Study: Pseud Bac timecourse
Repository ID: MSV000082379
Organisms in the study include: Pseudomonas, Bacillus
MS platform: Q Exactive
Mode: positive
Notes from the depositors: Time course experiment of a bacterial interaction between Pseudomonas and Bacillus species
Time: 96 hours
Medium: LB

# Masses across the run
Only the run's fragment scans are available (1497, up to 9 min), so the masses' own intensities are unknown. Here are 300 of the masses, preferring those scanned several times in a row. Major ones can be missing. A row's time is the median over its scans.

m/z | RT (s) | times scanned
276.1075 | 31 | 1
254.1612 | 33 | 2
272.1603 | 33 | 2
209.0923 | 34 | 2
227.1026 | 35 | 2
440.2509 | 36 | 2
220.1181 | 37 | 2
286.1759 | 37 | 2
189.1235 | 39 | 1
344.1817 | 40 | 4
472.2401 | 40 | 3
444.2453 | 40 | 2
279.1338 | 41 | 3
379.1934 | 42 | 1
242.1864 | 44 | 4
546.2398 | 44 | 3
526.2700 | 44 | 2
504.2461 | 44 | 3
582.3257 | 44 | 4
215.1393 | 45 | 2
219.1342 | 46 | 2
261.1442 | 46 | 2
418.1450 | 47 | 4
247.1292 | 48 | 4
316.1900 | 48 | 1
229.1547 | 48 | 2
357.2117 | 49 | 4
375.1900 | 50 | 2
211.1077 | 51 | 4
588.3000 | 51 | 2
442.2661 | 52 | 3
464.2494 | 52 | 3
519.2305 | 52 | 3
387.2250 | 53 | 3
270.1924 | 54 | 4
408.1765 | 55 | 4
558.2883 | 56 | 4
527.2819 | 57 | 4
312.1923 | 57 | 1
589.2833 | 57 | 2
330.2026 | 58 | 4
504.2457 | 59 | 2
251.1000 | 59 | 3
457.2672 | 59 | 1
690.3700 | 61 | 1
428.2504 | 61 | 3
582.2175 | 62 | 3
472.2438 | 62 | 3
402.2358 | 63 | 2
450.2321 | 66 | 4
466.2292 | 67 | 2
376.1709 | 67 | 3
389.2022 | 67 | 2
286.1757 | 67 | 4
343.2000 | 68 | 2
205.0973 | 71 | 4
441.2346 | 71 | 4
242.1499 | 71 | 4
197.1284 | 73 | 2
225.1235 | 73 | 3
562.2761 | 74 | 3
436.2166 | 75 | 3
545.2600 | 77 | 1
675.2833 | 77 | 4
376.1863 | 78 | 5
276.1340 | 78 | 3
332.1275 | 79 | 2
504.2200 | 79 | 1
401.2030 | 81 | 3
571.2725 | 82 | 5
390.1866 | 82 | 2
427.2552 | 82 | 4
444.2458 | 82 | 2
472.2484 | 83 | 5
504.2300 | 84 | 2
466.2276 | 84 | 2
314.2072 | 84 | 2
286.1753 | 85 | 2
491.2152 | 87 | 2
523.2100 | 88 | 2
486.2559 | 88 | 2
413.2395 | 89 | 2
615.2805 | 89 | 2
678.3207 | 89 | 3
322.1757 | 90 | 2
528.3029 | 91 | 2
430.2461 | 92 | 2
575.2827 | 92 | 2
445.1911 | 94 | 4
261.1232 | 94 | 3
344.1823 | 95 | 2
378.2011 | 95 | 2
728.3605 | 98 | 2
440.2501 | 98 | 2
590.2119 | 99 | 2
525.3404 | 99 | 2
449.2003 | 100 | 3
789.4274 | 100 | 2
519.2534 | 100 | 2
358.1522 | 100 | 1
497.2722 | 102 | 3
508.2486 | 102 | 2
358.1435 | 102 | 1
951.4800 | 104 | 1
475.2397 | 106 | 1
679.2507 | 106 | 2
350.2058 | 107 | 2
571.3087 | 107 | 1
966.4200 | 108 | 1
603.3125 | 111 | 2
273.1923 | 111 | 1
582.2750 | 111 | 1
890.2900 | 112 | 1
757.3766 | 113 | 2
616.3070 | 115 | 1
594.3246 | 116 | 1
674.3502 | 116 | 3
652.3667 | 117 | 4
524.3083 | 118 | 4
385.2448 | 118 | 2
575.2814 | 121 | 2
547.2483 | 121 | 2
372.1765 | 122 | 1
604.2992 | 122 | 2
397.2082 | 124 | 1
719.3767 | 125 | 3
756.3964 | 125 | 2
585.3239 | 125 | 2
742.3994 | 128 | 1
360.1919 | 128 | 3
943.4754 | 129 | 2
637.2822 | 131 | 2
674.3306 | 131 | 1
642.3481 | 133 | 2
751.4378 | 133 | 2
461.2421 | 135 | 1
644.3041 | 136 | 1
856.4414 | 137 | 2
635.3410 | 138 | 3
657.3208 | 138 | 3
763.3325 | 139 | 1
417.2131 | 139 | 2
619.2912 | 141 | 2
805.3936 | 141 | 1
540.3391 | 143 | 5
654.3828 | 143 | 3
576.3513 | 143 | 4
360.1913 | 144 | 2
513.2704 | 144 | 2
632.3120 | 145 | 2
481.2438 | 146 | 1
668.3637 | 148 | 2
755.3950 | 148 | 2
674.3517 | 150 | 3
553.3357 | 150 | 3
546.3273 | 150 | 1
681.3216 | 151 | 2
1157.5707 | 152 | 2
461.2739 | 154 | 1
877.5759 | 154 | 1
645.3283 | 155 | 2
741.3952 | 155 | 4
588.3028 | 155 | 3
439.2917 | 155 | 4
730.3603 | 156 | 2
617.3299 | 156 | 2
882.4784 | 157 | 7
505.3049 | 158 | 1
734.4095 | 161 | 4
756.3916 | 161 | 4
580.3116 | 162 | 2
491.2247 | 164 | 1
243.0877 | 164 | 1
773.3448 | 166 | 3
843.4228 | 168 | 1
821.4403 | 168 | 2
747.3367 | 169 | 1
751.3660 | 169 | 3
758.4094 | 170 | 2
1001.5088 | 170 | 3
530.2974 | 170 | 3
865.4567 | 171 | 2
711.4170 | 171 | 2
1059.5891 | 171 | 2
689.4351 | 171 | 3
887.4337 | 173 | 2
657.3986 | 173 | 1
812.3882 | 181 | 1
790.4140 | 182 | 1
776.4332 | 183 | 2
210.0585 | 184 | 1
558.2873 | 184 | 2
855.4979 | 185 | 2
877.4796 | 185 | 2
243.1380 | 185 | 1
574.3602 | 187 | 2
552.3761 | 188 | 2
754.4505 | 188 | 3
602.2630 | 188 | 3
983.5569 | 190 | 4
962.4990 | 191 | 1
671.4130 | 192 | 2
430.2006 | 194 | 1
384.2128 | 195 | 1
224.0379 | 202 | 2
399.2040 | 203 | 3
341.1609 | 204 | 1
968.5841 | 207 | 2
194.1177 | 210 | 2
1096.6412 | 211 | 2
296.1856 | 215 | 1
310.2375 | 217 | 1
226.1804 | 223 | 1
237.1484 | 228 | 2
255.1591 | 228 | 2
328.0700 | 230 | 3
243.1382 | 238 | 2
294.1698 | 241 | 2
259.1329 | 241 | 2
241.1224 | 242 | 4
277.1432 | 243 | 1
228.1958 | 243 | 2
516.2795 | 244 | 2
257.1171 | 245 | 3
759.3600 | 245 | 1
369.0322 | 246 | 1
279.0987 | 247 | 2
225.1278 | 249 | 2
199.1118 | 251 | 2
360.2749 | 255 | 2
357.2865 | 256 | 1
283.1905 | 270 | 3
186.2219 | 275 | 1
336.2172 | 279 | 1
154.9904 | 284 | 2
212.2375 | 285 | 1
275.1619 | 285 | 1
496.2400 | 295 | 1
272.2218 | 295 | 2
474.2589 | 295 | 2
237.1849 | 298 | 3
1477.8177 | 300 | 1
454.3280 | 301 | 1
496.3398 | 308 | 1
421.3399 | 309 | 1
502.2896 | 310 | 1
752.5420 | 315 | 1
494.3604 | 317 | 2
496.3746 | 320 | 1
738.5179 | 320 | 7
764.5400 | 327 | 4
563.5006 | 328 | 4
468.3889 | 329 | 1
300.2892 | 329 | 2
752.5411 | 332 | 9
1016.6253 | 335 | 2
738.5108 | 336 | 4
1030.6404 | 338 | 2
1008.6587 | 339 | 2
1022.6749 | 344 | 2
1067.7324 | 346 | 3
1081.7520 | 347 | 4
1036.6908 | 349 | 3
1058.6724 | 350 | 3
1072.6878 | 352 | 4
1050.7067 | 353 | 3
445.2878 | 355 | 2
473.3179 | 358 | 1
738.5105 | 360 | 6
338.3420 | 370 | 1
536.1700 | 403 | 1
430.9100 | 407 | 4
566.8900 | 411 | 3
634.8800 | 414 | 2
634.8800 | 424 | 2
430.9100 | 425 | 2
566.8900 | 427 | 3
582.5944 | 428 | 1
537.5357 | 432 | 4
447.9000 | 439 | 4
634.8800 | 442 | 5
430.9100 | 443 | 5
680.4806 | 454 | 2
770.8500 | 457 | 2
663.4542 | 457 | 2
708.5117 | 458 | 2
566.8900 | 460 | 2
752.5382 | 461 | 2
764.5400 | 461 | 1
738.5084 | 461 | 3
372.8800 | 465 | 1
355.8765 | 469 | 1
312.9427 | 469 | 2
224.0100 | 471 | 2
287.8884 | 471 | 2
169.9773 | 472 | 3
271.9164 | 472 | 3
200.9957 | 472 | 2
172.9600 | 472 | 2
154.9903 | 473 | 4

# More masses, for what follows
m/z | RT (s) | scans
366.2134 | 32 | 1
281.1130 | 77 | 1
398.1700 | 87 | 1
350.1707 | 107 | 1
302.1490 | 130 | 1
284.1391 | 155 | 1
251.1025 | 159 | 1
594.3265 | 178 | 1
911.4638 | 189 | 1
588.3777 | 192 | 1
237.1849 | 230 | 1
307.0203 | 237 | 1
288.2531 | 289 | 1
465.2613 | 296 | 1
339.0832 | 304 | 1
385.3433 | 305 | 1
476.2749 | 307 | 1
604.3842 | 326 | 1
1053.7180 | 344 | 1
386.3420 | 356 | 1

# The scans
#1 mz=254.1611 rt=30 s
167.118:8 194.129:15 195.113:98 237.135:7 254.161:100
[M+H]+ of C11H19N5O2; a weak lead is Verpacamide A, NC(N)=NCCCC1NC(=O)C2CCCN2C1=O or something close to it.
Peaks: m/z 167.118 C9H15N2O+ (C2H5N3O lost) | m/z 194.129 C10H16N3O+ (CH4N2O lost) | m/z 195.113 C10H15N2O2+ (CH5N3 lost) | m/z 237.135 C11H17N4O2+ (NH3 lost) | m/z 254.161 C11H20N5O2+ (precursor)

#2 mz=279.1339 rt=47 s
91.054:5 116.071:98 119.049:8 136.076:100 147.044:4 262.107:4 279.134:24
tyrosyl-proline, C14H18N2O4, [M+H]+, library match (level 2). SMILES NC(Cc1ccc(O)cc1)C(=O)N1CCCC1C(=O)O.
Peaks: m/z 91.054 C7H7+ benzyl/tropylium | m/z 116.071 C5H10NO2+ (piece *N1CCCC1C(=O)O) | m/z 119.049 C8H7O+ | m/z 136.076 C8H10NO+ tyrosine immonium | m/z 147.044 C9H7O2+ | m/z 262.107 C14H16NO4+ (NH3 lost) | m/z 279.134 C14H19N2O4+ (precursor)

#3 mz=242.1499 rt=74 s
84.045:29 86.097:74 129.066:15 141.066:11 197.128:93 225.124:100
[M+H]+ of C11H19N3O3; a weak lead is CC(C)CC1NC(=O)C(CCC(N)=O)NC1=O or something close to it.
Peaks: m/z 84.045 C4H6NO+ | m/z 86.097 C5H12N+ | m/z 129.066 C5H9N2O2+ | m/z 141.066 C6H9N2O2+ | m/z 197.128 C10H17N2O2+ (CH3NO lost) | m/z 225.124 C11H17N2O3+ (NH3 lost)

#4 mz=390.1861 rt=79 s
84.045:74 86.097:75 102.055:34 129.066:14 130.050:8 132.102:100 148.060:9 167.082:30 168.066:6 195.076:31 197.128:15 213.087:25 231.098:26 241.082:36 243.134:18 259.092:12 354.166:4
[M+H]+ of C16H27N3O8; a weak lead is Glu-Glu-Leu, CC(C)CC(NC(=O)C(CCC(=O)O)NC(=O)C(N)CCC(=O)O)C(=O)O or something close to it.
Possible structures for C16H27N3O8 [M+H]+ (probability): 0.34 Glu-Glu-Leu, CC(C)CC(NC(=O)C(CCC(=O)O)NC(=O)C(N)CCC(=O)O)C(=O)O | 0.10 Glu-Glu-Ile, CCC(C)C(NC(=O)C(CCC(=O)O)NC(=O)C(N)CCC(=O)O)C(=O)O | 0.56 none of these
Peaks: m/z 84.045 C4H6NO+ | m/z 86.097 C5H12N+ | m/z 102.055 C4H8NO2+ | m/z 129.066 C5H9N2O2+ | m/z 130.050 C5H8NO3+ | m/z 132.102 C6H14NO2+ | m/z 148.060 C5H10NO4+ | m/z 167.082 C8H11N2O2+ | m/z 168.066 C8H10NO3+ | m/z 195.076 C9H11N2O3+ | m/z 197.128 C10H17N2O2+ | m/z 213.087 C9H13N2O4+ | m/z 231.098 C9H15N2O5+ | m/z 241.082 C10H13N2O5+ | m/z 243.134 C11H19N2O4+ | m/z 259.092 C10H15N2O6+ | m/z 354.166 C16H24N3O6+ (2 H2O lost)

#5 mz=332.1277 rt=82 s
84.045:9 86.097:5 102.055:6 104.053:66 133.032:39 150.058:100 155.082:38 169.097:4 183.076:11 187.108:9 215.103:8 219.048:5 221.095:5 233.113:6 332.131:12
[M+H-H2O]+ of C13H23N3O6S; a weak lead is Glu-Ala-Met, CSCCC(NC(=O)C(C)NC(=O)C(N)CCC(=O)O)C(=O)O or something close to it.
Possible structures (probability): 0.29 Glu-Ala-Met, CSCCC(NC(=O)C(C)NC(=O)C(N)CCC(=O)O)C(=O)O as [M+H-H2O]+ | 0.10 CSCCC(NC(=O)C(C)NC(=O)C1CCC(=O)N1)C(=O)O as [M+H]+ (in silico) | 0.61 none of these
Peaks: m/z 84.045 C4H6NO+ | m/z 86.097 C5H12N+ | m/z 102.055 C4H8NO2+ | m/z 104.053 C4H10NS+ | m/z 133.032 C5H9O2S+ | m/z 150.058 C5H12NO2S+ | m/z 155.082 C7H11N2O2+ | m/z 169.097 C8H13N2O2+ | m/z 183.076 C8H11N2O3+ | m/z 187.108 C8H15N2O3+ | m/z 215.103 C9H15N2O4+ | m/z 219.048 C12H11O2S+ | m/z 221.095 C8H17N2O3S+ | m/z 233.113 C9H17N2O5+ (C4H5NS lost) | m/z 332.131 C13H22N3O5S+ (precursor)

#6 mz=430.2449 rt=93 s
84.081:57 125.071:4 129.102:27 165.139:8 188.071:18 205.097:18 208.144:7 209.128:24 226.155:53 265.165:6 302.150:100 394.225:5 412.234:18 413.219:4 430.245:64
Likely NCCCCC(N)C(=O)N1CCCC1C(=O)NC(Cc1c[nH]c2ccccc12)C(=O)O or a close isomer (C22H31N5O4, [M+H]+).
Peaks: m/z 84.081 C5H10N+ | m/z 125.071 C6H9N2O+ | m/z 129.102 C6H13N2O+ | m/z 165.139 C10H17N2+ | m/z 188.071 C11H10NO2+ | m/z 205.097 C11H13N2O2+ | m/z 208.144 C11H18N3O+ | m/z 209.128 C11H17N2O2+ | m/z 226.155 C11H20N3O2+ | m/z 265.165 C13H21N4O2+ | m/z 302.150 C16H20N3O3+ | m/z 394.225 C22H28N5O2+ (2 H2O lost) | m/z 412.234 C22H30N5O3+ (H2O lost) | m/z 413.219 C22H29N4O4+ (NH3 lost) | m/z 430.245 C22H32N5O4+ (precursor)

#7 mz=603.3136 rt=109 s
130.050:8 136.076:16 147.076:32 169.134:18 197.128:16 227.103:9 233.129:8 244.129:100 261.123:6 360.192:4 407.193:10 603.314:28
Likely CC(C)C(N)C(=O)N1CCCC1C(=O)NC(Cc1ccc(O)cc1)C(=O)N1CCCC1C(=O)NC(CCC(N)=O)C(=O)O or a close isomer (C29H42N6O8, [M+H]+).
Peaks: m/z 130.050 C5H8NO3+ | m/z 136.076 C8H10NO+ | m/z 147.076 C5H11N2O3+ | m/z 169.134 C9H17N2O+ | m/z 197.128 C10H17N2O2+ | m/z 227.103 C10H15N2O4+ | m/z 233.129 C13H17N2O2+ | m/z 244.129 C10H18N3O4+ | m/z 261.123 C14H17N2O3+ | m/z 360.192 C19H26N3O4+ | m/z 407.193 C19H27N4O6+ | m/z 603.314 C29H43N6O8+ (precursor)

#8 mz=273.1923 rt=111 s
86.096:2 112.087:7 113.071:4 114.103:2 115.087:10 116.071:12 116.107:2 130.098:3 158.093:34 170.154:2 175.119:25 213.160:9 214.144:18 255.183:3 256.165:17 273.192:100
[M+H]+ of Arg-C6:0 (C12H24N4O3); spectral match. CCCCCC(=O)NC(CCCNC(=N)N)C(=O)O.
Peaks: m/z 86.096 C5H12N+ | m/z 112.087 C5H10N3+ | m/z 113.071 C5H9N2O+ | m/z 114.103 C5H12N3+ | m/z 115.087 C5H11N2O+ | m/z 116.071 C5H10NO2+ | m/z 116.107 C6H14NO+ (piece *NC(=O)CCCCC) | m/z 130.098 C5H12N3O+ | m/z 158.093 C6H12N3O2+ (piece *C(CCCNC(=N)N)C(=O)O) | m/z 170.154 C10H20NO+ | m/z 175.119 C6H15N4O2+ (piece *NC(CCCNC(=N)N)C(=O)O) | m/z 213.160 C11H21N2O2+ (CH4N2O lost) | m/z 214.144 C11H20NO3+ (piece *CCCC(NC(=O)CCCCC)C(=O)O) | m/z 255.183 C12H23N4O2+ (H2O lost) | m/z 256.165 C12H22N3O3+ (NH3 lost) | m/z 273.192 C12H25N4O3+ (precursor)

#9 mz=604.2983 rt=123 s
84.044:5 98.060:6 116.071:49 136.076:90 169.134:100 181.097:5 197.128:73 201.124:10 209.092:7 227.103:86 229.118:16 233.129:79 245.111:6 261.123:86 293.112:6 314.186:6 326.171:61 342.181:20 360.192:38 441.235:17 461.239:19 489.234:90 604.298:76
Likely beta-casochemotide-1, CC(C)C(NC(=O)C1CCCN1C(=O)C(N)Cc1ccc(O)cc1)C(=O)NC(CCC(=O)O)C(=O)N1CCCC1C(=O)O or a close isomer (C29H41N5O9, [M+H]+).
Peaks: m/z 84.044 C4H6NO+ | m/z 98.060 C5H8NO+ | m/z 116.071 C5H10NO2+ | m/z 136.076 C8H10NO+ | m/z 169.134 C9H17N2O+ | m/z 181.097 C9H13N2O2+ | m/z 197.128 C10H17N2O2+ | m/z 201.124 C9H17N2O3+ | m/z 209.092 C10H13N2O3+ | m/z 227.103 C10H15N2O4+ | m/z 229.118 C10H17N2O4+ | m/z 233.129 C13H17N2O2+ | m/z 261.123 C14H17N2O3+ | m/z 314.186 C18H24N3O2+ | m/z 326.171 C15H24N3O5+ | m/z 342.181 C19H24N3O3+ | m/z 360.192 C19H26N3O4+ | m/z 441.235 C20H33N4O7+ | m/z 461.239 C23H33N4O6+ | m/z 489.234 C24H33N4O7+ | m/z 604.298 C29H42N5O9+ (precursor)

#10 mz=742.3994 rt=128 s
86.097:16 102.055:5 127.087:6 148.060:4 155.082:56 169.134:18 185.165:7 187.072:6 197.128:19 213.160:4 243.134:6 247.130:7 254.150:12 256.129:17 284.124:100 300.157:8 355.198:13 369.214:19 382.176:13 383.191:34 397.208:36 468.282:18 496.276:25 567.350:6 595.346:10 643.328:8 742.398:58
[M+H]+ of C33H55N7O12; a weak lead is CCC(C)C(NC(=O)C(CCC(=O)O)NC(=O)CNC(=O)C1CCCN1C(=O)C(N)C(C)C)C(=O)NC(C(=O)NC(CCC(=O)O)C(=O)O)C(C)C or something close to it.
Peaks: m/z 86.097 C5H12N+ | m/z 102.055 C4H8NO2+ | m/z 127.087 C6H11N2O+ | m/z 148.060 C5H10NO4+ | m/z 155.082 C7H11N2O2+ | m/z 169.134 C9H17N2O+ | m/z 185.165 C10H21N2O+ | m/z 197.128 C10H17N2O2+ | m/z 213.160 C11H21N2O2+ | m/z 243.134 C11H19N2O4+ | m/z 254.150 C12H20N3O3+ | m/z 256.129 C11H18N3O4+ | m/z 284.124 C12H18N3O5+ | m/z 643.328 C28H47N6O11+ (C5H9NO lost) | m/z 742.398 C33H56N7O12+ (precursor)

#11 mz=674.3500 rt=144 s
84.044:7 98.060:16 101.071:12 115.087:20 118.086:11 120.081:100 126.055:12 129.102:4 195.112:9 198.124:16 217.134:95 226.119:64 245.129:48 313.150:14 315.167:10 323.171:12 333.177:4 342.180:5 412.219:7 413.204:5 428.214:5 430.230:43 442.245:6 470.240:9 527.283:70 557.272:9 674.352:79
Likely CC(C)C(NC(=O)C(CO)NC(=O)C(CCC(N)=O)NC(=O)C1CCCN1C(=O)C1CCCN1C(=O)C(N)Cc1ccccc1)C(=O)O or a close isomer (C32H47N7O9, [M+H]+).
Peaks: m/z 84.044 C4H6NO+ | m/z 98.060 C5H8NO+ | m/z 101.071 C4H9N2O+ | m/z 115.087 C5H11N2O+ | m/z 118.086 C5H12NO2+ | m/z 120.081 C8H10N+ | m/z 126.055 C6H8NO2+ | m/z 129.102 C6H13N2O+ | m/z 195.112 C10H15N2O2+ | m/z 198.124 C9H16N3O2+ | m/z 217.134 C13H17N2O+ | m/z 226.119 C10H16N3O3+ | m/z 245.129 C14H17N2O2+ | m/z 315.167 C13H23N4O5+ | m/z 333.177 C13H25N4O6+ | m/z 412.219 C18H30N5O6+ | m/z 413.204 C18H29N4O7+ | m/z 428.214 C18H30N5O7+ | m/z 430.230 C18H32N5O7+ | m/z 527.283 C23H39N6O8+ | m/z 557.272 C27H37N6O7+ | m/z 674.352 C32H48N7O9+ (precursor)

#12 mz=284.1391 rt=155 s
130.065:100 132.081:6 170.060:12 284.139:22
C16H17N3O2, seen as [M+H]+. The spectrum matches cyclo(L-Trp-L-Pro), O=C1NC(Cc2c[nH]c3ccccc23)C(=O)N2CCCC12 (MSI level 2).
Peaks: m/z 130.065 C9H8N+ indolylmethyl (quinolinium) | m/z 132.081 C9H10N+ (piece *Cc1c[nH]c2ccccc12) | m/z 170.060 C11H8NO+ | m/z 284.139 C16H18N3O2+ (precursor)

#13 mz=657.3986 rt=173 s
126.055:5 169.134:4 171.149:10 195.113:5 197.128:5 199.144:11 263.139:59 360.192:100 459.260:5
Likely CC(C)C(N)C(=O)NC(C(=O)NC(C(=O)N1CCCC1C(=O)N1CCCC1C(=O)NC(Cc1ccccc1)C(=O)O)C(C)C)C(C)C or a close isomer (C34H52N6O7, [M+H]+).
Peaks: m/z 126.055 C6H8NO2+ | m/z 169.134 C9H17N2O+ | m/z 171.149 C9H19N2O+ | m/z 195.113 C10H15N2O2+ | m/z 197.128 C10H17N2O2+ | m/z 199.144 C10H19N2O2+ | m/z 263.139 C14H19N2O3+ | m/z 360.192 C19H26N3O4+ | m/z 459.260 C24H35N4O5+

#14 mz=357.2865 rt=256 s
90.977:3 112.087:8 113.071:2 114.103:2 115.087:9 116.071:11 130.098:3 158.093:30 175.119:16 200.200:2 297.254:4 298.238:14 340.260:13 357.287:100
C18H36N4O3, seen as [M+H]+. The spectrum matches Arg-C12:0, CCCCCCCCCCCC(=O)NC(CCCN=C(N)N)C(=O)O (MSI level 2). Chain, branch and double-bond positions are not determined.
Peaks: m/z 112.087 C5H10N3+ | m/z 113.071 C5H9N2O+ | m/z 114.103 C5H12N3+ | m/z 115.087 C5H11N2O+ | m/z 116.071 C5H10NO2+ | m/z 130.098 C5H12N3O+ | m/z 158.093 C6H12N3O2+ | m/z 175.119 C6H15N4O2+ | m/z 297.254 C17H33N2O2+ (CH4N2O lost) | m/z 298.238 C17H32NO3+ (CH5N3 lost) | m/z 340.260 C18H34N3O3+ (NH3 lost) | m/z 357.287 C18H37N4O3+ (precursor)

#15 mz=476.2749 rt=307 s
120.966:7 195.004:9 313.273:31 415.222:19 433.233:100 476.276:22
Lipid LPE 16:0 (C21H44NO7P, [M+Na]+), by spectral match.
Peaks: m/z 195.004 C3H9NaO6P+ | m/z 313.273 C19H37O3+ | m/z 415.222 C19H37NaO6P+ (C2H7NO lost) | m/z 433.233 C19H39NaO7P+ (C2H5N lost) | m/z 476.276 C21H44NNaO7P+ (precursor)

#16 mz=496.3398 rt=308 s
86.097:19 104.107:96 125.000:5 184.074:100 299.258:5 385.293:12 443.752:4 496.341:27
LPC 16:0, C24H50NO7P, [M+H]+; lysophosphatidylcholine by its class-specific fragments.
Peaks: m/z 86.097 C5H12N+ | m/z 104.107 C5H14NO+ | m/z 125.000 C2H6O4P+ | m/z 184.074 C5H15NO4P+ | m/z 299.258 C18H35O3+ | m/z 496.341 C24H51NO7P+ (precursor)

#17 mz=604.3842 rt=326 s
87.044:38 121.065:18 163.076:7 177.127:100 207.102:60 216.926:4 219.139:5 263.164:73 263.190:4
[M+NH4]+ of C34H50O8, probably Cc1cc(CCC(=O)OCCOCCOCCOC(=O)CCc2cc(C)c(O)c(C(C)(C)C)c2)cc(C(C)(C)C)c1O.
Possible structures for C34H50O8 [M+NH4]+ (probability): 0.84 Cc1cc(CCC(=O)OCCOCCOCCOC(=O)CCc2cc(C)c(O)c(C(C)(C)C)c2)cc(C(C)(C)C)c1O | 0.16 none of these
Peaks: m/z 87.044 C4H7O2+ | m/z 121.065 C8H9O+ | m/z 163.076 C10H11O2+ | m/z 177.127 C12H17O+ (piece *Cc1cc(C)c(O)c(C(C)(C)C)c1) | m/z 207.102 C12H15O3+ | m/z 263.164 C16H23O3+ (piece *CCOC(=O)CCc1cc(C)c(O)c(C(C)(C)C)c1)

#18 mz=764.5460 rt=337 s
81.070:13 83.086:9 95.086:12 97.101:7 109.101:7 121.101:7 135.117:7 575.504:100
PG 34:2, C40H75O10P, [M+NH4]+; phosphatidylglycerol (or its isomer BMP) by its class-specific fragments. Only the total of carbons and double bonds is known.
Peaks: m/z 81.070 C6H9+ | m/z 83.086 C6H11+ | m/z 95.086 C7H11+ | m/z 97.101 C7H13+ | m/z 109.101 C8H13+ | m/z 121.101 C9H13+ | m/z 135.117 C10H15+ | m/z 575.504 C37H67O4+

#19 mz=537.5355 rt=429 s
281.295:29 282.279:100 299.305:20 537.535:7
Likely N-[2-(hexadecanoylamino)ethyl]hexadecanamide, CCCCCCCCCCCCCCCC(=O)NCCNC(=O)CCCCCCCCCCCCCCC or a close isomer (C34H68N2O2, [M+H]+). Likely class: Fatty Acyls.
Peaks: m/z 281.295 C18H37N2+ | m/z 282.279 C18H36NO+ | m/z 299.305 C18H39N2O+ | m/z 537.535 C34H69N2O2+ (precursor)

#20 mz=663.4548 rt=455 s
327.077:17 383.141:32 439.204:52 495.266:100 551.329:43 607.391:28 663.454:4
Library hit: Tris(2,4-di-tert-butylphenyl)phosphate; C42H63O4P; [M+H]+; CC(C)(C)c1ccc(OP(=O)(Oc2ccc(C(C)(C)C)cc2C(C)(C)C)Oc2ccc(C(C)(C)C)cc2C(C)(C)C)c(C(C)(C)C)c1.
Peaks: m/z 383.141 C22H24O4P+ | m/z 439.204 C26H32O4P+ | m/z 495.266 C30H40O4P+ | m/z 551.329 C34H48O4P+ | m/z 607.391 C38H56O4P+ (C4H8 lost) | m/z 663.454 C42H64O4P+ (precursor)

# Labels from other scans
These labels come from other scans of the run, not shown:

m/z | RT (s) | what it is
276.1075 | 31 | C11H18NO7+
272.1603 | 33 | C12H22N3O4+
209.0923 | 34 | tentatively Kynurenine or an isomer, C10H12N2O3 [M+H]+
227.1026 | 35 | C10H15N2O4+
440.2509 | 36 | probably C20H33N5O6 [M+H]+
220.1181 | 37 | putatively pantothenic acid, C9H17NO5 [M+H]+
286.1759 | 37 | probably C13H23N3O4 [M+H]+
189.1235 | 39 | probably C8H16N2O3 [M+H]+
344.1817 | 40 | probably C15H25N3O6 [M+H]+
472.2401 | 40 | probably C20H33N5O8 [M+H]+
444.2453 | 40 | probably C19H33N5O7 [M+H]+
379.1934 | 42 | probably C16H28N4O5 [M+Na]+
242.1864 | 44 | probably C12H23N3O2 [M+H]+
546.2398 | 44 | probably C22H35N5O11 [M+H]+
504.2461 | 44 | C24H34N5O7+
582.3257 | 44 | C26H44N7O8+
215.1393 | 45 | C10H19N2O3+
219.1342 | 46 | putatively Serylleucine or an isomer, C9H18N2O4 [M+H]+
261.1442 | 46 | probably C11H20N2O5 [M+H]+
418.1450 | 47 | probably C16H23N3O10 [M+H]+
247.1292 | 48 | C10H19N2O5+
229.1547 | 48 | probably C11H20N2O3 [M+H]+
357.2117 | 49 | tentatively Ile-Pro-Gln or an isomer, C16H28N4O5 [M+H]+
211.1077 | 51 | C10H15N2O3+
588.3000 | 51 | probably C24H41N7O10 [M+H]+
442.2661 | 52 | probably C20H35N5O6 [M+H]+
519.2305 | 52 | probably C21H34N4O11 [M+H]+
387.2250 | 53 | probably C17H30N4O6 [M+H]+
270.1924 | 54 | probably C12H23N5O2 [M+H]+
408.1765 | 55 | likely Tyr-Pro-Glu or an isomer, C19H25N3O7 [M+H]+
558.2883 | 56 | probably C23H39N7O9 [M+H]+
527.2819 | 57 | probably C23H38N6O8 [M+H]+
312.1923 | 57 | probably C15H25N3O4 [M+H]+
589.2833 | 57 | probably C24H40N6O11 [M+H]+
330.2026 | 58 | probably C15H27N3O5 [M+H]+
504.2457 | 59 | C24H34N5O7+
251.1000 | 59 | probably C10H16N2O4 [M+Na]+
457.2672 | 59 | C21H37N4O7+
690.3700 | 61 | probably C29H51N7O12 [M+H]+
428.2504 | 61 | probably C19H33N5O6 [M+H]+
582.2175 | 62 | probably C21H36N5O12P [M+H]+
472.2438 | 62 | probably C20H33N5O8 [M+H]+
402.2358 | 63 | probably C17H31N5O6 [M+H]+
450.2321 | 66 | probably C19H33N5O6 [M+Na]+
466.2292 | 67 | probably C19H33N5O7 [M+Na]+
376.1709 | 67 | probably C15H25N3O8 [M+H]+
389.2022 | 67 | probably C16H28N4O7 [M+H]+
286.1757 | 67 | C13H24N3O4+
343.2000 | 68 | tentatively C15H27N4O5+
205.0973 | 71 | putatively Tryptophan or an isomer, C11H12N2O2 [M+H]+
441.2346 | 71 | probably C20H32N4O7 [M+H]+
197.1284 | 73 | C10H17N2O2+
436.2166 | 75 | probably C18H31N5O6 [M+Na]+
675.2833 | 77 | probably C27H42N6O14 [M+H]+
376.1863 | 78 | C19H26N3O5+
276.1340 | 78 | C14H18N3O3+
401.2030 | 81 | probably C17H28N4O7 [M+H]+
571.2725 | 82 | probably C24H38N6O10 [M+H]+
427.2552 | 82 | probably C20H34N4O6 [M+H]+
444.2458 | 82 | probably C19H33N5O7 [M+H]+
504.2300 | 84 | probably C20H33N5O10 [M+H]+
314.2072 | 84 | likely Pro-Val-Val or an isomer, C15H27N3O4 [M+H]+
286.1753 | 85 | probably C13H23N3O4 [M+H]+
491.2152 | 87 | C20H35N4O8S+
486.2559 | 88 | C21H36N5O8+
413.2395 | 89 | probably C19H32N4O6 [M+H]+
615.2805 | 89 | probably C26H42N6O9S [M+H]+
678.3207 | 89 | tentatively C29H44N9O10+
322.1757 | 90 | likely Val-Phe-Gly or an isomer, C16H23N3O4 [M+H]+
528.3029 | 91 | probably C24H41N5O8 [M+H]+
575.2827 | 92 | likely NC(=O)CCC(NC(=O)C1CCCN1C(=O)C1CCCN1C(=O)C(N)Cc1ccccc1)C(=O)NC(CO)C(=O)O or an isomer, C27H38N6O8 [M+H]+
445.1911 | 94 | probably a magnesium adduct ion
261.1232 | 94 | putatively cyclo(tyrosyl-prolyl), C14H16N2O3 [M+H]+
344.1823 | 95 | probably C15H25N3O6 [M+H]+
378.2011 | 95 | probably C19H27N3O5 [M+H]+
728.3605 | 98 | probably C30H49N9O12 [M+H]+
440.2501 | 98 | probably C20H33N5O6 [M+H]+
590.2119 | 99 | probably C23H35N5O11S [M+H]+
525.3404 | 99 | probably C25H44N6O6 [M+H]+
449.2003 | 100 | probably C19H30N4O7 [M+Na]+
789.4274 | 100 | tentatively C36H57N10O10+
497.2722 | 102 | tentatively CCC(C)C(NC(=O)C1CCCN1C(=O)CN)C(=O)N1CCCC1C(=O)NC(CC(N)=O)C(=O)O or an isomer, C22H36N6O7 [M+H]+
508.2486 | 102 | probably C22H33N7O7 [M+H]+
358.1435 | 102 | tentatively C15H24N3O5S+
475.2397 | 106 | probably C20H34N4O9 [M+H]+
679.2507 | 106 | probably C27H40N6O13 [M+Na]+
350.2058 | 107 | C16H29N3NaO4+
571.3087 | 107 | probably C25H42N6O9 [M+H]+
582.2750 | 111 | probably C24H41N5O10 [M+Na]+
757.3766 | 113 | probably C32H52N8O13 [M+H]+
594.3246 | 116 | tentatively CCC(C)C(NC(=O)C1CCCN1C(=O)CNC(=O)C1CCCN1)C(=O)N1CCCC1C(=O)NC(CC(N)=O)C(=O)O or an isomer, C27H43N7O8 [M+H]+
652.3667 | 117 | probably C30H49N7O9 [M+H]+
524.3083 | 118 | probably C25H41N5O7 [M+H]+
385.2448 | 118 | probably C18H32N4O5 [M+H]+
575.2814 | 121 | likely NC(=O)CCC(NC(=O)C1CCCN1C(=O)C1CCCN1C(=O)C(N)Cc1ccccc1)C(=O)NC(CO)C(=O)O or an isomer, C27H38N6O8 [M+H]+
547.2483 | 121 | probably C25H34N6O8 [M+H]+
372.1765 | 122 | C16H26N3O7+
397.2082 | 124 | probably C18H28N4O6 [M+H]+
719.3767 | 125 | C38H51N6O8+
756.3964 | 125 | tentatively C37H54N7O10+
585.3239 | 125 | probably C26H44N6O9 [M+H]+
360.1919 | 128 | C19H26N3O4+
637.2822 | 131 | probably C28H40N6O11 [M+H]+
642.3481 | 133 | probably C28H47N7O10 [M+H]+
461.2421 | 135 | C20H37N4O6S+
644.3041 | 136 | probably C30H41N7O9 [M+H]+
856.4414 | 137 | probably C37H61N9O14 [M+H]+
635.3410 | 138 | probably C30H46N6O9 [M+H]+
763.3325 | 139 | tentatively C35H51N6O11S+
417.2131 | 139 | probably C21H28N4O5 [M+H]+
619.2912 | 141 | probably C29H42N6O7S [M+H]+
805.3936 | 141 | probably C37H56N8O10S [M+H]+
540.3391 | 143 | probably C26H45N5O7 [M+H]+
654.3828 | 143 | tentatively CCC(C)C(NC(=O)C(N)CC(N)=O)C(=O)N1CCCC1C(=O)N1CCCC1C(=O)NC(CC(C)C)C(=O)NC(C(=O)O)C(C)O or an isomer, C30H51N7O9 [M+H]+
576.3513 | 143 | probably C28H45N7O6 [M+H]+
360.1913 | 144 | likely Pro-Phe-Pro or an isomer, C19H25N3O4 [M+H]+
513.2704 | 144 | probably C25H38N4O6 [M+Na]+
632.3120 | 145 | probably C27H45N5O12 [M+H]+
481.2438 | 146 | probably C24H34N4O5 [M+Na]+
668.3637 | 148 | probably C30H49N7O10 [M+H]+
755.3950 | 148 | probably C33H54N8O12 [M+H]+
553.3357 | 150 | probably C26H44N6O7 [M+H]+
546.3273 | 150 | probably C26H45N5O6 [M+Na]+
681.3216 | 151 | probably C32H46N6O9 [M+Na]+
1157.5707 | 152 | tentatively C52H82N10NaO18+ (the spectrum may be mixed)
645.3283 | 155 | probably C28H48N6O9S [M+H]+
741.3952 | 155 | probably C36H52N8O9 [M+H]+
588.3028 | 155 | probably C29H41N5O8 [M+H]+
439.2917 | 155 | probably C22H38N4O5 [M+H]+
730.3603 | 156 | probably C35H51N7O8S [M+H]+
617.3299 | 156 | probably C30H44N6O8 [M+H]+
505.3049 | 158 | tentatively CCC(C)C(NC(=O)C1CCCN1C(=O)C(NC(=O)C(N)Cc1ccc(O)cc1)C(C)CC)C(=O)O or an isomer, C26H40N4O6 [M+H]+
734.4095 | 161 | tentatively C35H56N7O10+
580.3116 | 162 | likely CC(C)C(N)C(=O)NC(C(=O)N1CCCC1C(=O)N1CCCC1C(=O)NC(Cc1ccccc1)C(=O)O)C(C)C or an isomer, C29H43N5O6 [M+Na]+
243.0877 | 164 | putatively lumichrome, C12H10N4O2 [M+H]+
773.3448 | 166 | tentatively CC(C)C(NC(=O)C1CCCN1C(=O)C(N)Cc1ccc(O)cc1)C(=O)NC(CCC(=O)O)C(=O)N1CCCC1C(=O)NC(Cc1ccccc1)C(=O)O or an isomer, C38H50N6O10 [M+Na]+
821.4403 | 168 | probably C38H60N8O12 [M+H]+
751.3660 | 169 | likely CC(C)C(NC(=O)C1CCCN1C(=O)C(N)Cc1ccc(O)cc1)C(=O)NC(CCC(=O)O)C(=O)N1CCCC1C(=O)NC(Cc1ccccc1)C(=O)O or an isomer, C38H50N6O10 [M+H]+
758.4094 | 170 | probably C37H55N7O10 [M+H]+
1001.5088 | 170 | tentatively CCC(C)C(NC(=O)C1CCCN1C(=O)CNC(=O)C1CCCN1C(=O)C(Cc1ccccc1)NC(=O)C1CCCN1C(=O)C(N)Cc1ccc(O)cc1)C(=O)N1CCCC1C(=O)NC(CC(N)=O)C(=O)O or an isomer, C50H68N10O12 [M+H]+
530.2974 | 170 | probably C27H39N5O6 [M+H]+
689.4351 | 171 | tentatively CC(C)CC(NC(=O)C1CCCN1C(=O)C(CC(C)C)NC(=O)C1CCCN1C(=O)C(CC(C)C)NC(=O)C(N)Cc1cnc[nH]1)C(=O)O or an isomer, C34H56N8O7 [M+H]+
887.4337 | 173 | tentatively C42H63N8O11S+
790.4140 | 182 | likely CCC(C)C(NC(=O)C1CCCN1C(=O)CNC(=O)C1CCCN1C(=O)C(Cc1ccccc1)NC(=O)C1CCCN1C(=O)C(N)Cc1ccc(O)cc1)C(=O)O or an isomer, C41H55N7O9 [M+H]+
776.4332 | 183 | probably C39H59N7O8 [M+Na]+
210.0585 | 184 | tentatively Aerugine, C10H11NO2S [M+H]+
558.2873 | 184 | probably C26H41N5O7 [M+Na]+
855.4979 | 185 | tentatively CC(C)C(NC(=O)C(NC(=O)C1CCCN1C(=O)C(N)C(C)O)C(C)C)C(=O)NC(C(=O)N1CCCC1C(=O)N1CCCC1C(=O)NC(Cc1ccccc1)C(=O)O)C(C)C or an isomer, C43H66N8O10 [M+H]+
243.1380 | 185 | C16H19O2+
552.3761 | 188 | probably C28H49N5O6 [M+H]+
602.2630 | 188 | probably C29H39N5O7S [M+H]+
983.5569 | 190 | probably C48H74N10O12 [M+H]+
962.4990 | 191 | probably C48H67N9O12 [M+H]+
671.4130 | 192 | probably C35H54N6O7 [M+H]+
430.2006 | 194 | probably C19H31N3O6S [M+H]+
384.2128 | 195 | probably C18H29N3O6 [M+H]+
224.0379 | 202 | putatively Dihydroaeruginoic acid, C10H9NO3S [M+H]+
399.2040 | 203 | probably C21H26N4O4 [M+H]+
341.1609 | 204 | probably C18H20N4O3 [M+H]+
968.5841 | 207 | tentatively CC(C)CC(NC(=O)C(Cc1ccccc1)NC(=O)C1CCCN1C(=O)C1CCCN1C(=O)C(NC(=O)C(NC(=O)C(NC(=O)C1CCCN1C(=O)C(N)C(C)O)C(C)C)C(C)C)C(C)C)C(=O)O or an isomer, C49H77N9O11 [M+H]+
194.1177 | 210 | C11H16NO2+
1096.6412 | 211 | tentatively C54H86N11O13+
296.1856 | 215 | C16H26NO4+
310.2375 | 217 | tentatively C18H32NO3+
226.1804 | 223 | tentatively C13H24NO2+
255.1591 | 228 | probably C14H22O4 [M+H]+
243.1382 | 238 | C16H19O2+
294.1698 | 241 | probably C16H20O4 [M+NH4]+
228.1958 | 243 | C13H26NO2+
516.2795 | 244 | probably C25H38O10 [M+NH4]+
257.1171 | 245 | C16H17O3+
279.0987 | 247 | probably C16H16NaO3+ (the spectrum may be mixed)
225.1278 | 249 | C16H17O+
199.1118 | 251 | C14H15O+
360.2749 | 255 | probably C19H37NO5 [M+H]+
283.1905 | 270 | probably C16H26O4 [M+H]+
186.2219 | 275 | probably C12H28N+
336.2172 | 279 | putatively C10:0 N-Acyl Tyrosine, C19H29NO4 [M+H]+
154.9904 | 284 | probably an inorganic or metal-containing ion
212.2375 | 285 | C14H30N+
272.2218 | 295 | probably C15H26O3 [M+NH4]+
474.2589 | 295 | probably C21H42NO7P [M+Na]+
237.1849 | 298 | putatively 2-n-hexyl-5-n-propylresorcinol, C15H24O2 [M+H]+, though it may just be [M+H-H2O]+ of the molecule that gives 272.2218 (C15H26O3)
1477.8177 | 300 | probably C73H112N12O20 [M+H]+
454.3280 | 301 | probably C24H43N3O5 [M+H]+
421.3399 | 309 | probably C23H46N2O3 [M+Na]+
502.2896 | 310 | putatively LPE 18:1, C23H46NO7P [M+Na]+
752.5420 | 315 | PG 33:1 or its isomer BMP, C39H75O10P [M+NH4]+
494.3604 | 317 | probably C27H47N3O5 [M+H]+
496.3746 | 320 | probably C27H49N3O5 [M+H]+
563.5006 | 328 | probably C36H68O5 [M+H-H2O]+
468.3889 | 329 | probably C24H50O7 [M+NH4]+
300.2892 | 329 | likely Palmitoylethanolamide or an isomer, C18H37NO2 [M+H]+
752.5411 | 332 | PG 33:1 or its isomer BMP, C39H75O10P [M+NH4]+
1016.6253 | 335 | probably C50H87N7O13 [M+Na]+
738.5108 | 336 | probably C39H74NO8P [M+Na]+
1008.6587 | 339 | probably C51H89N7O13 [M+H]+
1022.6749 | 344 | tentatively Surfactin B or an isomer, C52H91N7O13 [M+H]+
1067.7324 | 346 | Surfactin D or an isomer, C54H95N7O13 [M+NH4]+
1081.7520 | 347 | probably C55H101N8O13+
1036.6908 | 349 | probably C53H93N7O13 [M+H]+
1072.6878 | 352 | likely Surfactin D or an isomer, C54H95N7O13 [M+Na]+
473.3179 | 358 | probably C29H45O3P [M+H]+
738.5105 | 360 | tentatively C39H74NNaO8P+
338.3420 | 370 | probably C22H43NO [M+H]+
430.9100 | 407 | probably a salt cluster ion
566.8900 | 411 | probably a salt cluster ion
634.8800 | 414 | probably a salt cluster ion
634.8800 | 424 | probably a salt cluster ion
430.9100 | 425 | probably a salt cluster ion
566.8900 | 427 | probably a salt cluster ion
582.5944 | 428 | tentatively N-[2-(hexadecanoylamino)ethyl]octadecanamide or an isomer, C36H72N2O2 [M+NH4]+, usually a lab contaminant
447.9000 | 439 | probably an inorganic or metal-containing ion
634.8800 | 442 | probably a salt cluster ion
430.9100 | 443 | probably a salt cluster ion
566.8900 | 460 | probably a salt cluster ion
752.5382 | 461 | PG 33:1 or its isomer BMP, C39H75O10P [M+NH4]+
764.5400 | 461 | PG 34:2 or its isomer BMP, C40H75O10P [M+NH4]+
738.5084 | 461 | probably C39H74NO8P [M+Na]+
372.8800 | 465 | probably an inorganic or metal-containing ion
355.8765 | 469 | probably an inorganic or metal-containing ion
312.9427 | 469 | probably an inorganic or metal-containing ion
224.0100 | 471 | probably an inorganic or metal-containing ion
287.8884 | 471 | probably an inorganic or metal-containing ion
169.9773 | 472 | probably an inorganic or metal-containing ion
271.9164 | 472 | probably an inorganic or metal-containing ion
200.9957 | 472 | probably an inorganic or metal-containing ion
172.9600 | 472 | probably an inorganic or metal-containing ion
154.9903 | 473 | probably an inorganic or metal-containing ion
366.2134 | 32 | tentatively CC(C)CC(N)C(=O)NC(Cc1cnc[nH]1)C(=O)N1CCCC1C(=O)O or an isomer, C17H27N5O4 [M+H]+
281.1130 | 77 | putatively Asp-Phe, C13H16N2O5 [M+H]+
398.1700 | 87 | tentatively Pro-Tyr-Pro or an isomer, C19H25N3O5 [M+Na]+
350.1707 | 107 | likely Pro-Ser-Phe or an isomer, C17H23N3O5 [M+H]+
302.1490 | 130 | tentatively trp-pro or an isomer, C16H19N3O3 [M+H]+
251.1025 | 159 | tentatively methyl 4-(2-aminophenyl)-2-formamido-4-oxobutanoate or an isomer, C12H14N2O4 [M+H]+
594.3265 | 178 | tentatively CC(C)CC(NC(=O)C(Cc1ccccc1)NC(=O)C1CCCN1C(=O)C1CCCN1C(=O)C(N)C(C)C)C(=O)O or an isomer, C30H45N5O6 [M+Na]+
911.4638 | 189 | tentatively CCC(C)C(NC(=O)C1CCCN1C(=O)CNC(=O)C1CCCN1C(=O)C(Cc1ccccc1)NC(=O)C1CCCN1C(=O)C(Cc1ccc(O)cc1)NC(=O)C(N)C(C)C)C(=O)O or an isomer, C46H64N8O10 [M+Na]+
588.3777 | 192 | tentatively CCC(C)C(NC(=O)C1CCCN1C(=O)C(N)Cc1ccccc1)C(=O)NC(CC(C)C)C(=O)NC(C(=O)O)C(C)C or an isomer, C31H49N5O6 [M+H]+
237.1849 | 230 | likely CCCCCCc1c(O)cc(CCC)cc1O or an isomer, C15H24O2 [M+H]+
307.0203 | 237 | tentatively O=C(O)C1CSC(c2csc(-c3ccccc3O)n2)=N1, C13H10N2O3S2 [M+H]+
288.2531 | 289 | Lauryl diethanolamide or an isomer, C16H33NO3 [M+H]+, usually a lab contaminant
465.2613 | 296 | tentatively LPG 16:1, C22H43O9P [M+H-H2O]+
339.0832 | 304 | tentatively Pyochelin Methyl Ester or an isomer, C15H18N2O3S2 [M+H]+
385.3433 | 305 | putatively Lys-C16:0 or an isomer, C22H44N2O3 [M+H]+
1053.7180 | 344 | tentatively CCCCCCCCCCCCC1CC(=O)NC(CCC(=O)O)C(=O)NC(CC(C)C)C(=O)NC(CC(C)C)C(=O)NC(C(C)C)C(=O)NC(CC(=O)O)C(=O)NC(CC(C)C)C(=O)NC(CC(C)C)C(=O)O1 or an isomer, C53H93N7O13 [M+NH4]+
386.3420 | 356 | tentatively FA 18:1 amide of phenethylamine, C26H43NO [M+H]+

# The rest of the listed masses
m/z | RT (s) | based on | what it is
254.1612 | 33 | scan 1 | tentatively Verpacamide A or an isomer, C11H19N5O2 [M+H]+
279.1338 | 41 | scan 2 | putatively tyrosyl-proline, C14H18N2O4 [M+H]+
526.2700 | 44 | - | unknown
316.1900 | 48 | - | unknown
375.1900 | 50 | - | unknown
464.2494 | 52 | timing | probably [M+Na]+ of the molecule that gives 442.2661 (C20H35N5O6)
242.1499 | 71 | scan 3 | tentatively CC(C)CC1NC(=O)C(CCC(N)=O)NC1=O or an isomer, C11H19N3O3 [M+H]+
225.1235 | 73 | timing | probably [M+H-NH3]+ of the molecule that gives 242.1499 (tentatively CC(C)CC1NC(=O)C(CCC(N)=O)NC1=O or an isomer)
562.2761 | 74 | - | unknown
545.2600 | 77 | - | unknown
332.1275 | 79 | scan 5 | tentatively Glu-Ala-Met or an isomer, C13H23N3O6S [M+H-H2O]+
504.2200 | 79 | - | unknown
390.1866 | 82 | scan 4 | tentatively Glu-Glu-Leu or an isomer, C16H27N3O8 [M+H]+
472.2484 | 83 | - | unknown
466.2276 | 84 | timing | probably [M+Na]+ of the molecule that gives 444.2458 (C19H33N5O7)
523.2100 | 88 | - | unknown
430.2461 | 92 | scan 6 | likely NCCCCC(N)C(=O)N1CCCC1C(=O)NC(Cc1c[nH]c2ccccc12)C(=O)O or an isomer, C22H31N5O4 [M+H]+
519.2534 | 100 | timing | probably [M+Na]+ of the molecule that gives 497.2722 (C22H36N6O7)
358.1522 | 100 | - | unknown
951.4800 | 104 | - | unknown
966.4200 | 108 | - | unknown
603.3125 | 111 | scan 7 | likely CC(C)C(N)C(=O)N1CCCC1C(=O)NC(Cc1ccc(O)cc1)C(=O)N1CCCC1C(=O)NC(CCC(N)=O)C(=O)O or an isomer, C29H42N6O8 [M+H]+
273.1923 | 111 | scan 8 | putatively Arg-C6:0, C12H24N4O3 [M+H]+
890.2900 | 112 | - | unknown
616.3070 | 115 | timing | probably [M+Na]+ of the molecule that gives 594.3246 (C27H43N7O8)
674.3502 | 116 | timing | probably [M+Na]+ of the molecule that gives 652.3667 (C30H49N7O9)
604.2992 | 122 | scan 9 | likely beta-casochemotide-1 or an isomer, C29H41N5O9 [M+H]+
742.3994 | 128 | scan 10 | tentatively CCC(C)C(NC(=O)C(CCC(=O)O)NC(=O)CNC(=O)C1CCCN1C(=O)C(N)C(C)C)C(=O)NC(C(=O)NC(CCC(=O)O)C(=O)O)C(C)C or an isomer, C33H55N7O12 [M+H]+
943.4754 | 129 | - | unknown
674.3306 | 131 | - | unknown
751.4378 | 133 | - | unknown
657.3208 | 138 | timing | probably [M+Na]+ of the molecule that gives 635.3410 (C30H46N6O9)
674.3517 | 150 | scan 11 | likely CC(C)C(NC(=O)C(CO)NC(=O)C(CCC(N)=O)NC(=O)C1CCCN1C(=O)C1CCCN1C(=O)C(N)Cc1ccccc1)C(=O)O or an isomer, C32H47N7O9 [M+H]+
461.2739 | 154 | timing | probably [M+Na]+ of the molecule that gives 439.2917 (C22H38N4O5)
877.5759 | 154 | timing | probably [2M+H]+ of the molecule that gives 439.2917 (C22H38N4O5)
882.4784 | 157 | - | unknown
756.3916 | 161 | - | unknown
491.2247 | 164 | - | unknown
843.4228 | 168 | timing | probably [M+Na]+ of the molecule that gives 821.4403 (C38H60N8O12)
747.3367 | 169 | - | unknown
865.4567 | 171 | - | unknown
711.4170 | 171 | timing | probably [M+Na]+ of the molecule that gives 689.4351 (C34H56N8O7)
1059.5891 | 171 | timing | probably [2M+H]+ of the molecule that gives 530.2974 (C27H39N5O6)
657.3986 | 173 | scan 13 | likely CC(C)C(N)C(=O)NC(C(=O)NC(C(=O)N1CCCC1C(=O)N1CCCC1C(=O)NC(Cc1ccccc1)C(=O)O)C(C)C)C(C)C or an isomer, C34H52N6O7 [M+H]+
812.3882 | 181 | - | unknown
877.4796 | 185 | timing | probably [M+Na]+ of the molecule that gives 855.4979 (C43H66N8O10)
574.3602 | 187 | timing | probably [M+Na]+ of the molecule that gives 552.3761 (C28H49N5O6)
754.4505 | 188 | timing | probably [M+H]+ of the molecule that gives 776.4332 (C39H59N7O8)
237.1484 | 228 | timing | probably [M+H-H2O]+ of the molecule that gives 255.1591 (C14H22O4)
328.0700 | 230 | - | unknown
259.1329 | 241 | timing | probably [M+H-H2O]+ of the molecule that gives 294.1698 (C16H20O4)
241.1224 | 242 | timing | probably [M+H-2H2O]+ of the molecule that gives 294.1698 (C16H20O4)
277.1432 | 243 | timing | probably [M+H]+ of the molecule that gives 294.1698 (C16H20O4)
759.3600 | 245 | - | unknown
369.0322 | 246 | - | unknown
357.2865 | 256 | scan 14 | putatively Arg-C12:0 or an isomer, C18H36N4O3 [M+H]+
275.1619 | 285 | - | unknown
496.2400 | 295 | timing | probably [M+2Na-H]+ of the molecule that gives 474.2589 (C21H42NO7P)
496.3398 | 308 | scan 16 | LPC 16:0, C24H50NO7P [M+H]+
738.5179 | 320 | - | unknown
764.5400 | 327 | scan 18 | PG 34:2 or its isomer BMP, C40H75O10P [M+NH4]+
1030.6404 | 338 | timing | probably [M+Na]+ of the molecule that gives 1008.6587 (C51H89N7O13)
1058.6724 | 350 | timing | probably [M+Na]+ of the molecule that gives 1036.6908 (C53H93N7O13)
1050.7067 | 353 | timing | probably [M+H]+ of the molecule that gives 1072.6878 (likely Surfactin D or an isomer)
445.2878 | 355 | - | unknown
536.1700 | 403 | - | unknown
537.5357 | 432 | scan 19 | likely N-[2-(hexadecanoylamino)ethyl]hexadecanamide or an isomer, C34H68N2O2 [M+H]+, usually a lab contaminant
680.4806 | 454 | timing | probably [M+NH4]+ of the molecule that gives 663.4542 (putatively Tris(2,4-di-tert-butylphenyl)phosphate), usually a lab contaminant
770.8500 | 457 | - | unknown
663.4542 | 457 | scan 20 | putatively Tris(2,4-di-tert-butylphenyl)phosphate, C42H63O4P [M+H]+, usually a lab contaminant
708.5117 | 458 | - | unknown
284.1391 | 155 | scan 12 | putatively cyclo(L-Trp-L-Pro), C16H17N3O2 [M+H]+
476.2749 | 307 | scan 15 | putatively LPE 16:0, C21H44NO7P [M+Na]+
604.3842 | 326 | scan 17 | likely Cc1cc(CCC(=O)OCCOCCOCCOC(=O)CCc2cc(C)c(O)c(C(C)(C)C)c2)cc(C(C)(C)C)c1O, C34H50O8 [M+NH4]+, usually a lab contaminant

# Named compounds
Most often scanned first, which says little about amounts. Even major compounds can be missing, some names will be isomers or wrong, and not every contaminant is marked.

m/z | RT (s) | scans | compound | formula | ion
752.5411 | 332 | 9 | PG 33:1 or its isomer BMP | C39H75O10P | [M+NH4]+
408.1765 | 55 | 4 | likely Tyr-Pro-Glu or an isomer | C19H25N3O7 | [M+H]+
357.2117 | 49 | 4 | tentatively Ile-Pro-Gln or an isomer | C16H28N4O5 | [M+H]+
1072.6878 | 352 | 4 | likely Surfactin D or an isomer | C54H95N7O13 | [M+Na]+
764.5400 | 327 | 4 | PG 34:2 or its isomer BMP | C40H75O10P | [M+NH4]+
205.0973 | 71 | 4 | putatively Tryptophan or an isomer | C11H12N2O2 | [M+H]+
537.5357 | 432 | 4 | likely N-[2-(hexadecanoylamino)ethyl]hexadecanamide or an isomer, usually a lab contaminant | C34H68N2O2 | [M+H]+
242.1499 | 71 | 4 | tentatively CC(C)CC1NC(=O)C(CCC(N)=O)NC1=O or an isomer | C11H19N3O3 | [M+H]+
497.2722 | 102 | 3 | tentatively CCC(C)C(NC(=O)C1CCCN1C(=O)CN)C(=O)N1CCCC1C(=O)NC(CC(N)=O)C(=O)O or an isomer | C22H36N6O7 | [M+H]+
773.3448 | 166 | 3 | tentatively CC(C)C(NC(=O)C1CCCN1C(=O)C(N)Cc1ccc(O)cc1)C(=O)NC(CCC(=O)O)C(=O)N1CCCC1C(=O)NC(Cc1ccccc1)C(=O)O or an isomer | C38H50N6O10 | [M+Na]+
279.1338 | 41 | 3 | putatively tyrosyl-proline | C14H18N2O4 | [M+H]+
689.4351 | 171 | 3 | tentatively CC(C)CC(NC(=O)C1CCCN1C(=O)C(CC(C)C)NC(=O)C1CCCN1C(=O)C(CC(C)C)NC(=O)C(N)Cc1cnc[nH]1)C(=O)O or an isomer | C34H56N8O7 | [M+H]+
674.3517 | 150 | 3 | likely CC(C)C(NC(=O)C(CO)NC(=O)C(CCC(N)=O)NC(=O)C1CCCN1C(=O)C1CCCN1C(=O)C(N)Cc1ccccc1)C(=O)O or an isomer | C32H47N7O9 | [M+H]+
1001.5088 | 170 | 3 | tentatively CCC(C)C(NC(=O)C1CCCN1C(=O)CNC(=O)C1CCCN1C(=O)C(Cc1ccccc1)NC(=O)C1CCCN1C(=O)C(N)Cc1ccc(O)cc1)C(=O)N1CCCC1C(=O)NC(CC(N)=O)C(=O)O or an isomer | C50H68N10O12 | [M+H]+
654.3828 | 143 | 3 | tentatively CCC(C)C(NC(=O)C(N)CC(N)=O)C(=O)N1CCCC1C(=O)N1CCCC1C(=O)NC(CC(C)C)C(=O)NC(C(=O)O)C(C)O or an isomer | C30H51N7O9 | [M+H]+
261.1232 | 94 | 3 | putatively cyclo(tyrosyl-prolyl) | C14H16N2O3 | [M+H]+
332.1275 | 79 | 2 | tentatively Glu-Ala-Met or an isomer | C13H23N3O6S | [M+H-H2O]+
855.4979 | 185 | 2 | tentatively CC(C)C(NC(=O)C(NC(=O)C1CCCN1C(=O)C(N)C(C)O)C(C)C)C(=O)NC(C(=O)N1CCCC1C(=O)N1CCCC1C(=O)NC(Cc1ccccc1)C(=O)O)C(C)C or an isomer | C43H66N8O10 | [M+H]+
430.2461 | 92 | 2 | likely NCCCCC(N)C(=O)N1CCCC1C(=O)NC(Cc1c[nH]c2ccccc12)C(=O)O or an isomer | C22H31N5O4 | [M+H]+
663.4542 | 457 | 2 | putatively Tris(2,4-di-tert-butylphenyl)phosphate, usually a lab contaminant | C42H63O4P | [M+H]+
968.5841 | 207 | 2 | tentatively CC(C)CC(NC(=O)C(Cc1ccccc1)NC(=O)C1CCCN1C(=O)C1CCCN1C(=O)C(NC(=O)C(NC(=O)C(NC(=O)C1CCCN1C(=O)C(N)C(C)O)C(C)C)C(C)C)C(C)C)C(=O)O or an isomer | C49H77N9O11 | [M+H]+
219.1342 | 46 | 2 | putatively Serylleucine or an isomer | C9H18N2O4 | [M+H]+
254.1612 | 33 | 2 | tentatively Verpacamide A or an isomer | C11H19N5O2 | [M+H]+
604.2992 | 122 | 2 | likely beta-casochemotide-1 or an isomer | C29H41N5O9 | [M+H]+
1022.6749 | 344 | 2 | tentatively Surfactin B or an isomer | C52H91N7O13 | [M+H]+
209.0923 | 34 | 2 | tentatively Kynurenine or an isomer | C10H12N2O3 | [M+H]+
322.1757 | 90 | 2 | likely Val-Phe-Gly or an isomer | C16H23N3O4 | [M+H]+
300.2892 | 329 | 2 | likely Palmitoylethanolamide or an isomer | C18H37NO2 | [M+H]+
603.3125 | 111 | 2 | likely CC(C)C(N)C(=O)N1CCCC1C(=O)NC(Cc1ccc(O)cc1)C(=O)N1CCCC1C(=O)NC(CCC(N)=O)C(=O)O or an isomer | C29H42N6O8 | [M+H]+
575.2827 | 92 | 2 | likely NC(=O)CCC(NC(=O)C1CCCN1C(=O)C1CCCN1C(=O)C(N)Cc1ccccc1)C(=O)NC(CO)C(=O)O or an isomer | C27H38N6O8 | [M+H]+
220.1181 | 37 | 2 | putatively pantothenic acid | C9H17NO5 | [M+H]+
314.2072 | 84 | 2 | likely Pro-Val-Val or an isomer | C15H27N3O4 | [M+H]+
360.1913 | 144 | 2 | likely Pro-Phe-Pro or an isomer | C19H25N3O4 | [M+H]+
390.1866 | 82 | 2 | tentatively Glu-Glu-Leu or an isomer | C16H27N3O8 | [M+H]+
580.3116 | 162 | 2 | likely CC(C)C(N)C(=O)NC(C(=O)N1CCCC1C(=O)N1CCCC1C(=O)NC(Cc1ccccc1)C(=O)O)C(C)C or an isomer | C29H43N5O6 | [M+Na]+
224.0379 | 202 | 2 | putatively Dihydroaeruginoic acid | C10H9NO3S | [M+H]+
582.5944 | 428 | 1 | tentatively N-[2-(hexadecanoylamino)ethyl]octadecanamide or an isomer, usually a lab contaminant | C36H72N2O2 | [M+NH4]+
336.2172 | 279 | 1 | putatively C10:0 N-Acyl Tyrosine | C19H29NO4 | [M+H]+
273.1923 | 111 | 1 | putatively Arg-C6:0 | C12H24N4O3 | [M+H]+
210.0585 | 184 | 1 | tentatively Aerugine | C10H11NO2S | [M+H]+
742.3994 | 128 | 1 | tentatively CCC(C)C(NC(=O)C(CCC(=O)O)NC(=O)CNC(=O)C1CCCN1C(=O)C(N)C(C)C)C(=O)NC(C(=O)NC(CCC(=O)O)C(=O)O)C(C)C or an isomer | C33H55N7O12 | [M+H]+
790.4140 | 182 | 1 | likely CCC(C)C(NC(=O)C1CCCN1C(=O)CNC(=O)C1CCCN1C(=O)C(Cc1ccccc1)NC(=O)C1CCCN1C(=O)C(N)Cc1ccc(O)cc1)C(=O)O or an isomer | C41H55N7O9 | [M+H]+
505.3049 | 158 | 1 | tentatively CCC(C)C(NC(=O)C1CCCN1C(=O)C(NC(=O)C(N)Cc1ccc(O)cc1)C(C)CC)C(=O)O or an isomer | C26H40N4O6 | [M+H]+
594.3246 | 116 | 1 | tentatively CCC(C)C(NC(=O)C1CCCN1C(=O)CNC(=O)C1CCCN1)C(=O)N1CCCC1C(=O)NC(CC(N)=O)C(=O)O or an isomer | C27H43N7O8 | [M+H]+
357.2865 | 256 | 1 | putatively Arg-C12:0 or an isomer | C18H36N4O3 | [M+H]+
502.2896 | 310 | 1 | putatively LPE 18:1 | C23H46NO7P | [M+Na]+
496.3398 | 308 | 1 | LPC 16:0 | C24H50NO7P | [M+H]+
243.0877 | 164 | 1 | putatively lumichrome | C12H10N4O2 | [M+H]+
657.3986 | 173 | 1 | likely CC(C)C(N)C(=O)NC(C(=O)NC(C(=O)N1CCCC1C(=O)N1CCCC1C(=O)NC(Cc1ccccc1)C(=O)O)C(C)C)C(C)C or an isomer | C34H52N6O7 | [M+H]+
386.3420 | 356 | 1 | tentatively FA 18:1 amide of phenethylamine | C26H43NO | [M+H]+
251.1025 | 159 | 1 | tentatively methyl 4-(2-aminophenyl)-2-formamido-4-oxobutanoate or an isomer | C12H14N2O4 | [M+H]+
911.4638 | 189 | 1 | tentatively CCC(C)C(NC(=O)C1CCCN1C(=O)CNC(=O)C1CCCN1C(=O)C(Cc1ccccc1)NC(=O)C1CCCN1C(=O)C(Cc1ccc(O)cc1)NC(=O)C(N)C(C)C)C(=O)O or an isomer | C46H64N8O10 | [M+Na]+
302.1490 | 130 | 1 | tentatively trp-pro or an isomer | C16H19N3O3 | [M+H]+
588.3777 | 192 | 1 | tentatively CCC(C)C(NC(=O)C1CCCN1C(=O)C(N)Cc1ccccc1)C(=O)NC(CC(C)C)C(=O)NC(C(=O)O)C(C)C or an isomer | C31H49N5O6 | [M+H]+
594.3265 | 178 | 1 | tentatively CC(C)CC(NC(=O)C(Cc1ccccc1)NC(=O)C1CCCN1C(=O)C1CCCN1C(=O)C(N)C(C)C)C(=O)O or an isomer | C30H45N5O6 | [M+Na]+
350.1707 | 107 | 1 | likely Pro-Ser-Phe or an isomer | C17H23N3O5 | [M+H]+
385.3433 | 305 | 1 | putatively Lys-C16:0 or an isomer | C22H44N2O3 | [M+H]+
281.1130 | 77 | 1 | putatively Asp-Phe | C13H16N2O5 | [M+H]+
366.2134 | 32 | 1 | tentatively CC(C)CC(N)C(=O)NC(Cc1cnc[nH]1)C(=O)N1CCCC1C(=O)O or an isomer | C17H27N5O4 | [M+H]+
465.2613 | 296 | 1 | tentatively LPG 16:1 | C22H43O9P | [M+H-H2O]+
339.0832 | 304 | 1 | tentatively Pyochelin Methyl Ester or an isomer | C15H18N2O3S2 | [M+H]+
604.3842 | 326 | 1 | likely Cc1cc(CCC(=O)OCCOCCOCCOC(=O)CCc2cc(C)c(O)c(C(C)(C)C)c2)cc(C(C)(C)C)c1O, usually a lab contaminant | C34H50O8 | [M+NH4]+
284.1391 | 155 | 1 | putatively cyclo(L-Trp-L-Pro) | C16H17N3O2 | [M+H]+
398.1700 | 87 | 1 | tentatively Pro-Tyr-Pro or an isomer | C19H25N3O5 | [M+Na]+
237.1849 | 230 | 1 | likely CCCCCCc1c(O)cc(CCC)cc1O or an isomer | C15H24O2 | [M+H]+
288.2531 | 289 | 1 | Lauryl diethanolamide or an isomer, usually a lab contaminant | C16H33NO3 | [M+H]+
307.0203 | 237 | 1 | tentatively O=C(O)C1CSC(c2csc(-c3ccccc3O)n2)=N1 | C13H10N2O3S2 | [M+H]+
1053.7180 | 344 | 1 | tentatively CCCCCCCCCCCCC1CC(=O)NC(CCC(=O)O)C(=O)NC(CC(C)C)C(=O)NC(CC(C)C)C(=O)NC(C(C)C)C(=O)NC(CC(=O)O)C(=O)NC(CC(C)C)C(=O)NC(CC(C)C)C(=O)O1 or an isomer | C53H93N7O13 | [M+NH4]+
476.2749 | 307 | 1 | putatively LPE 16:0 | C21H44NO7P | [M+Na]+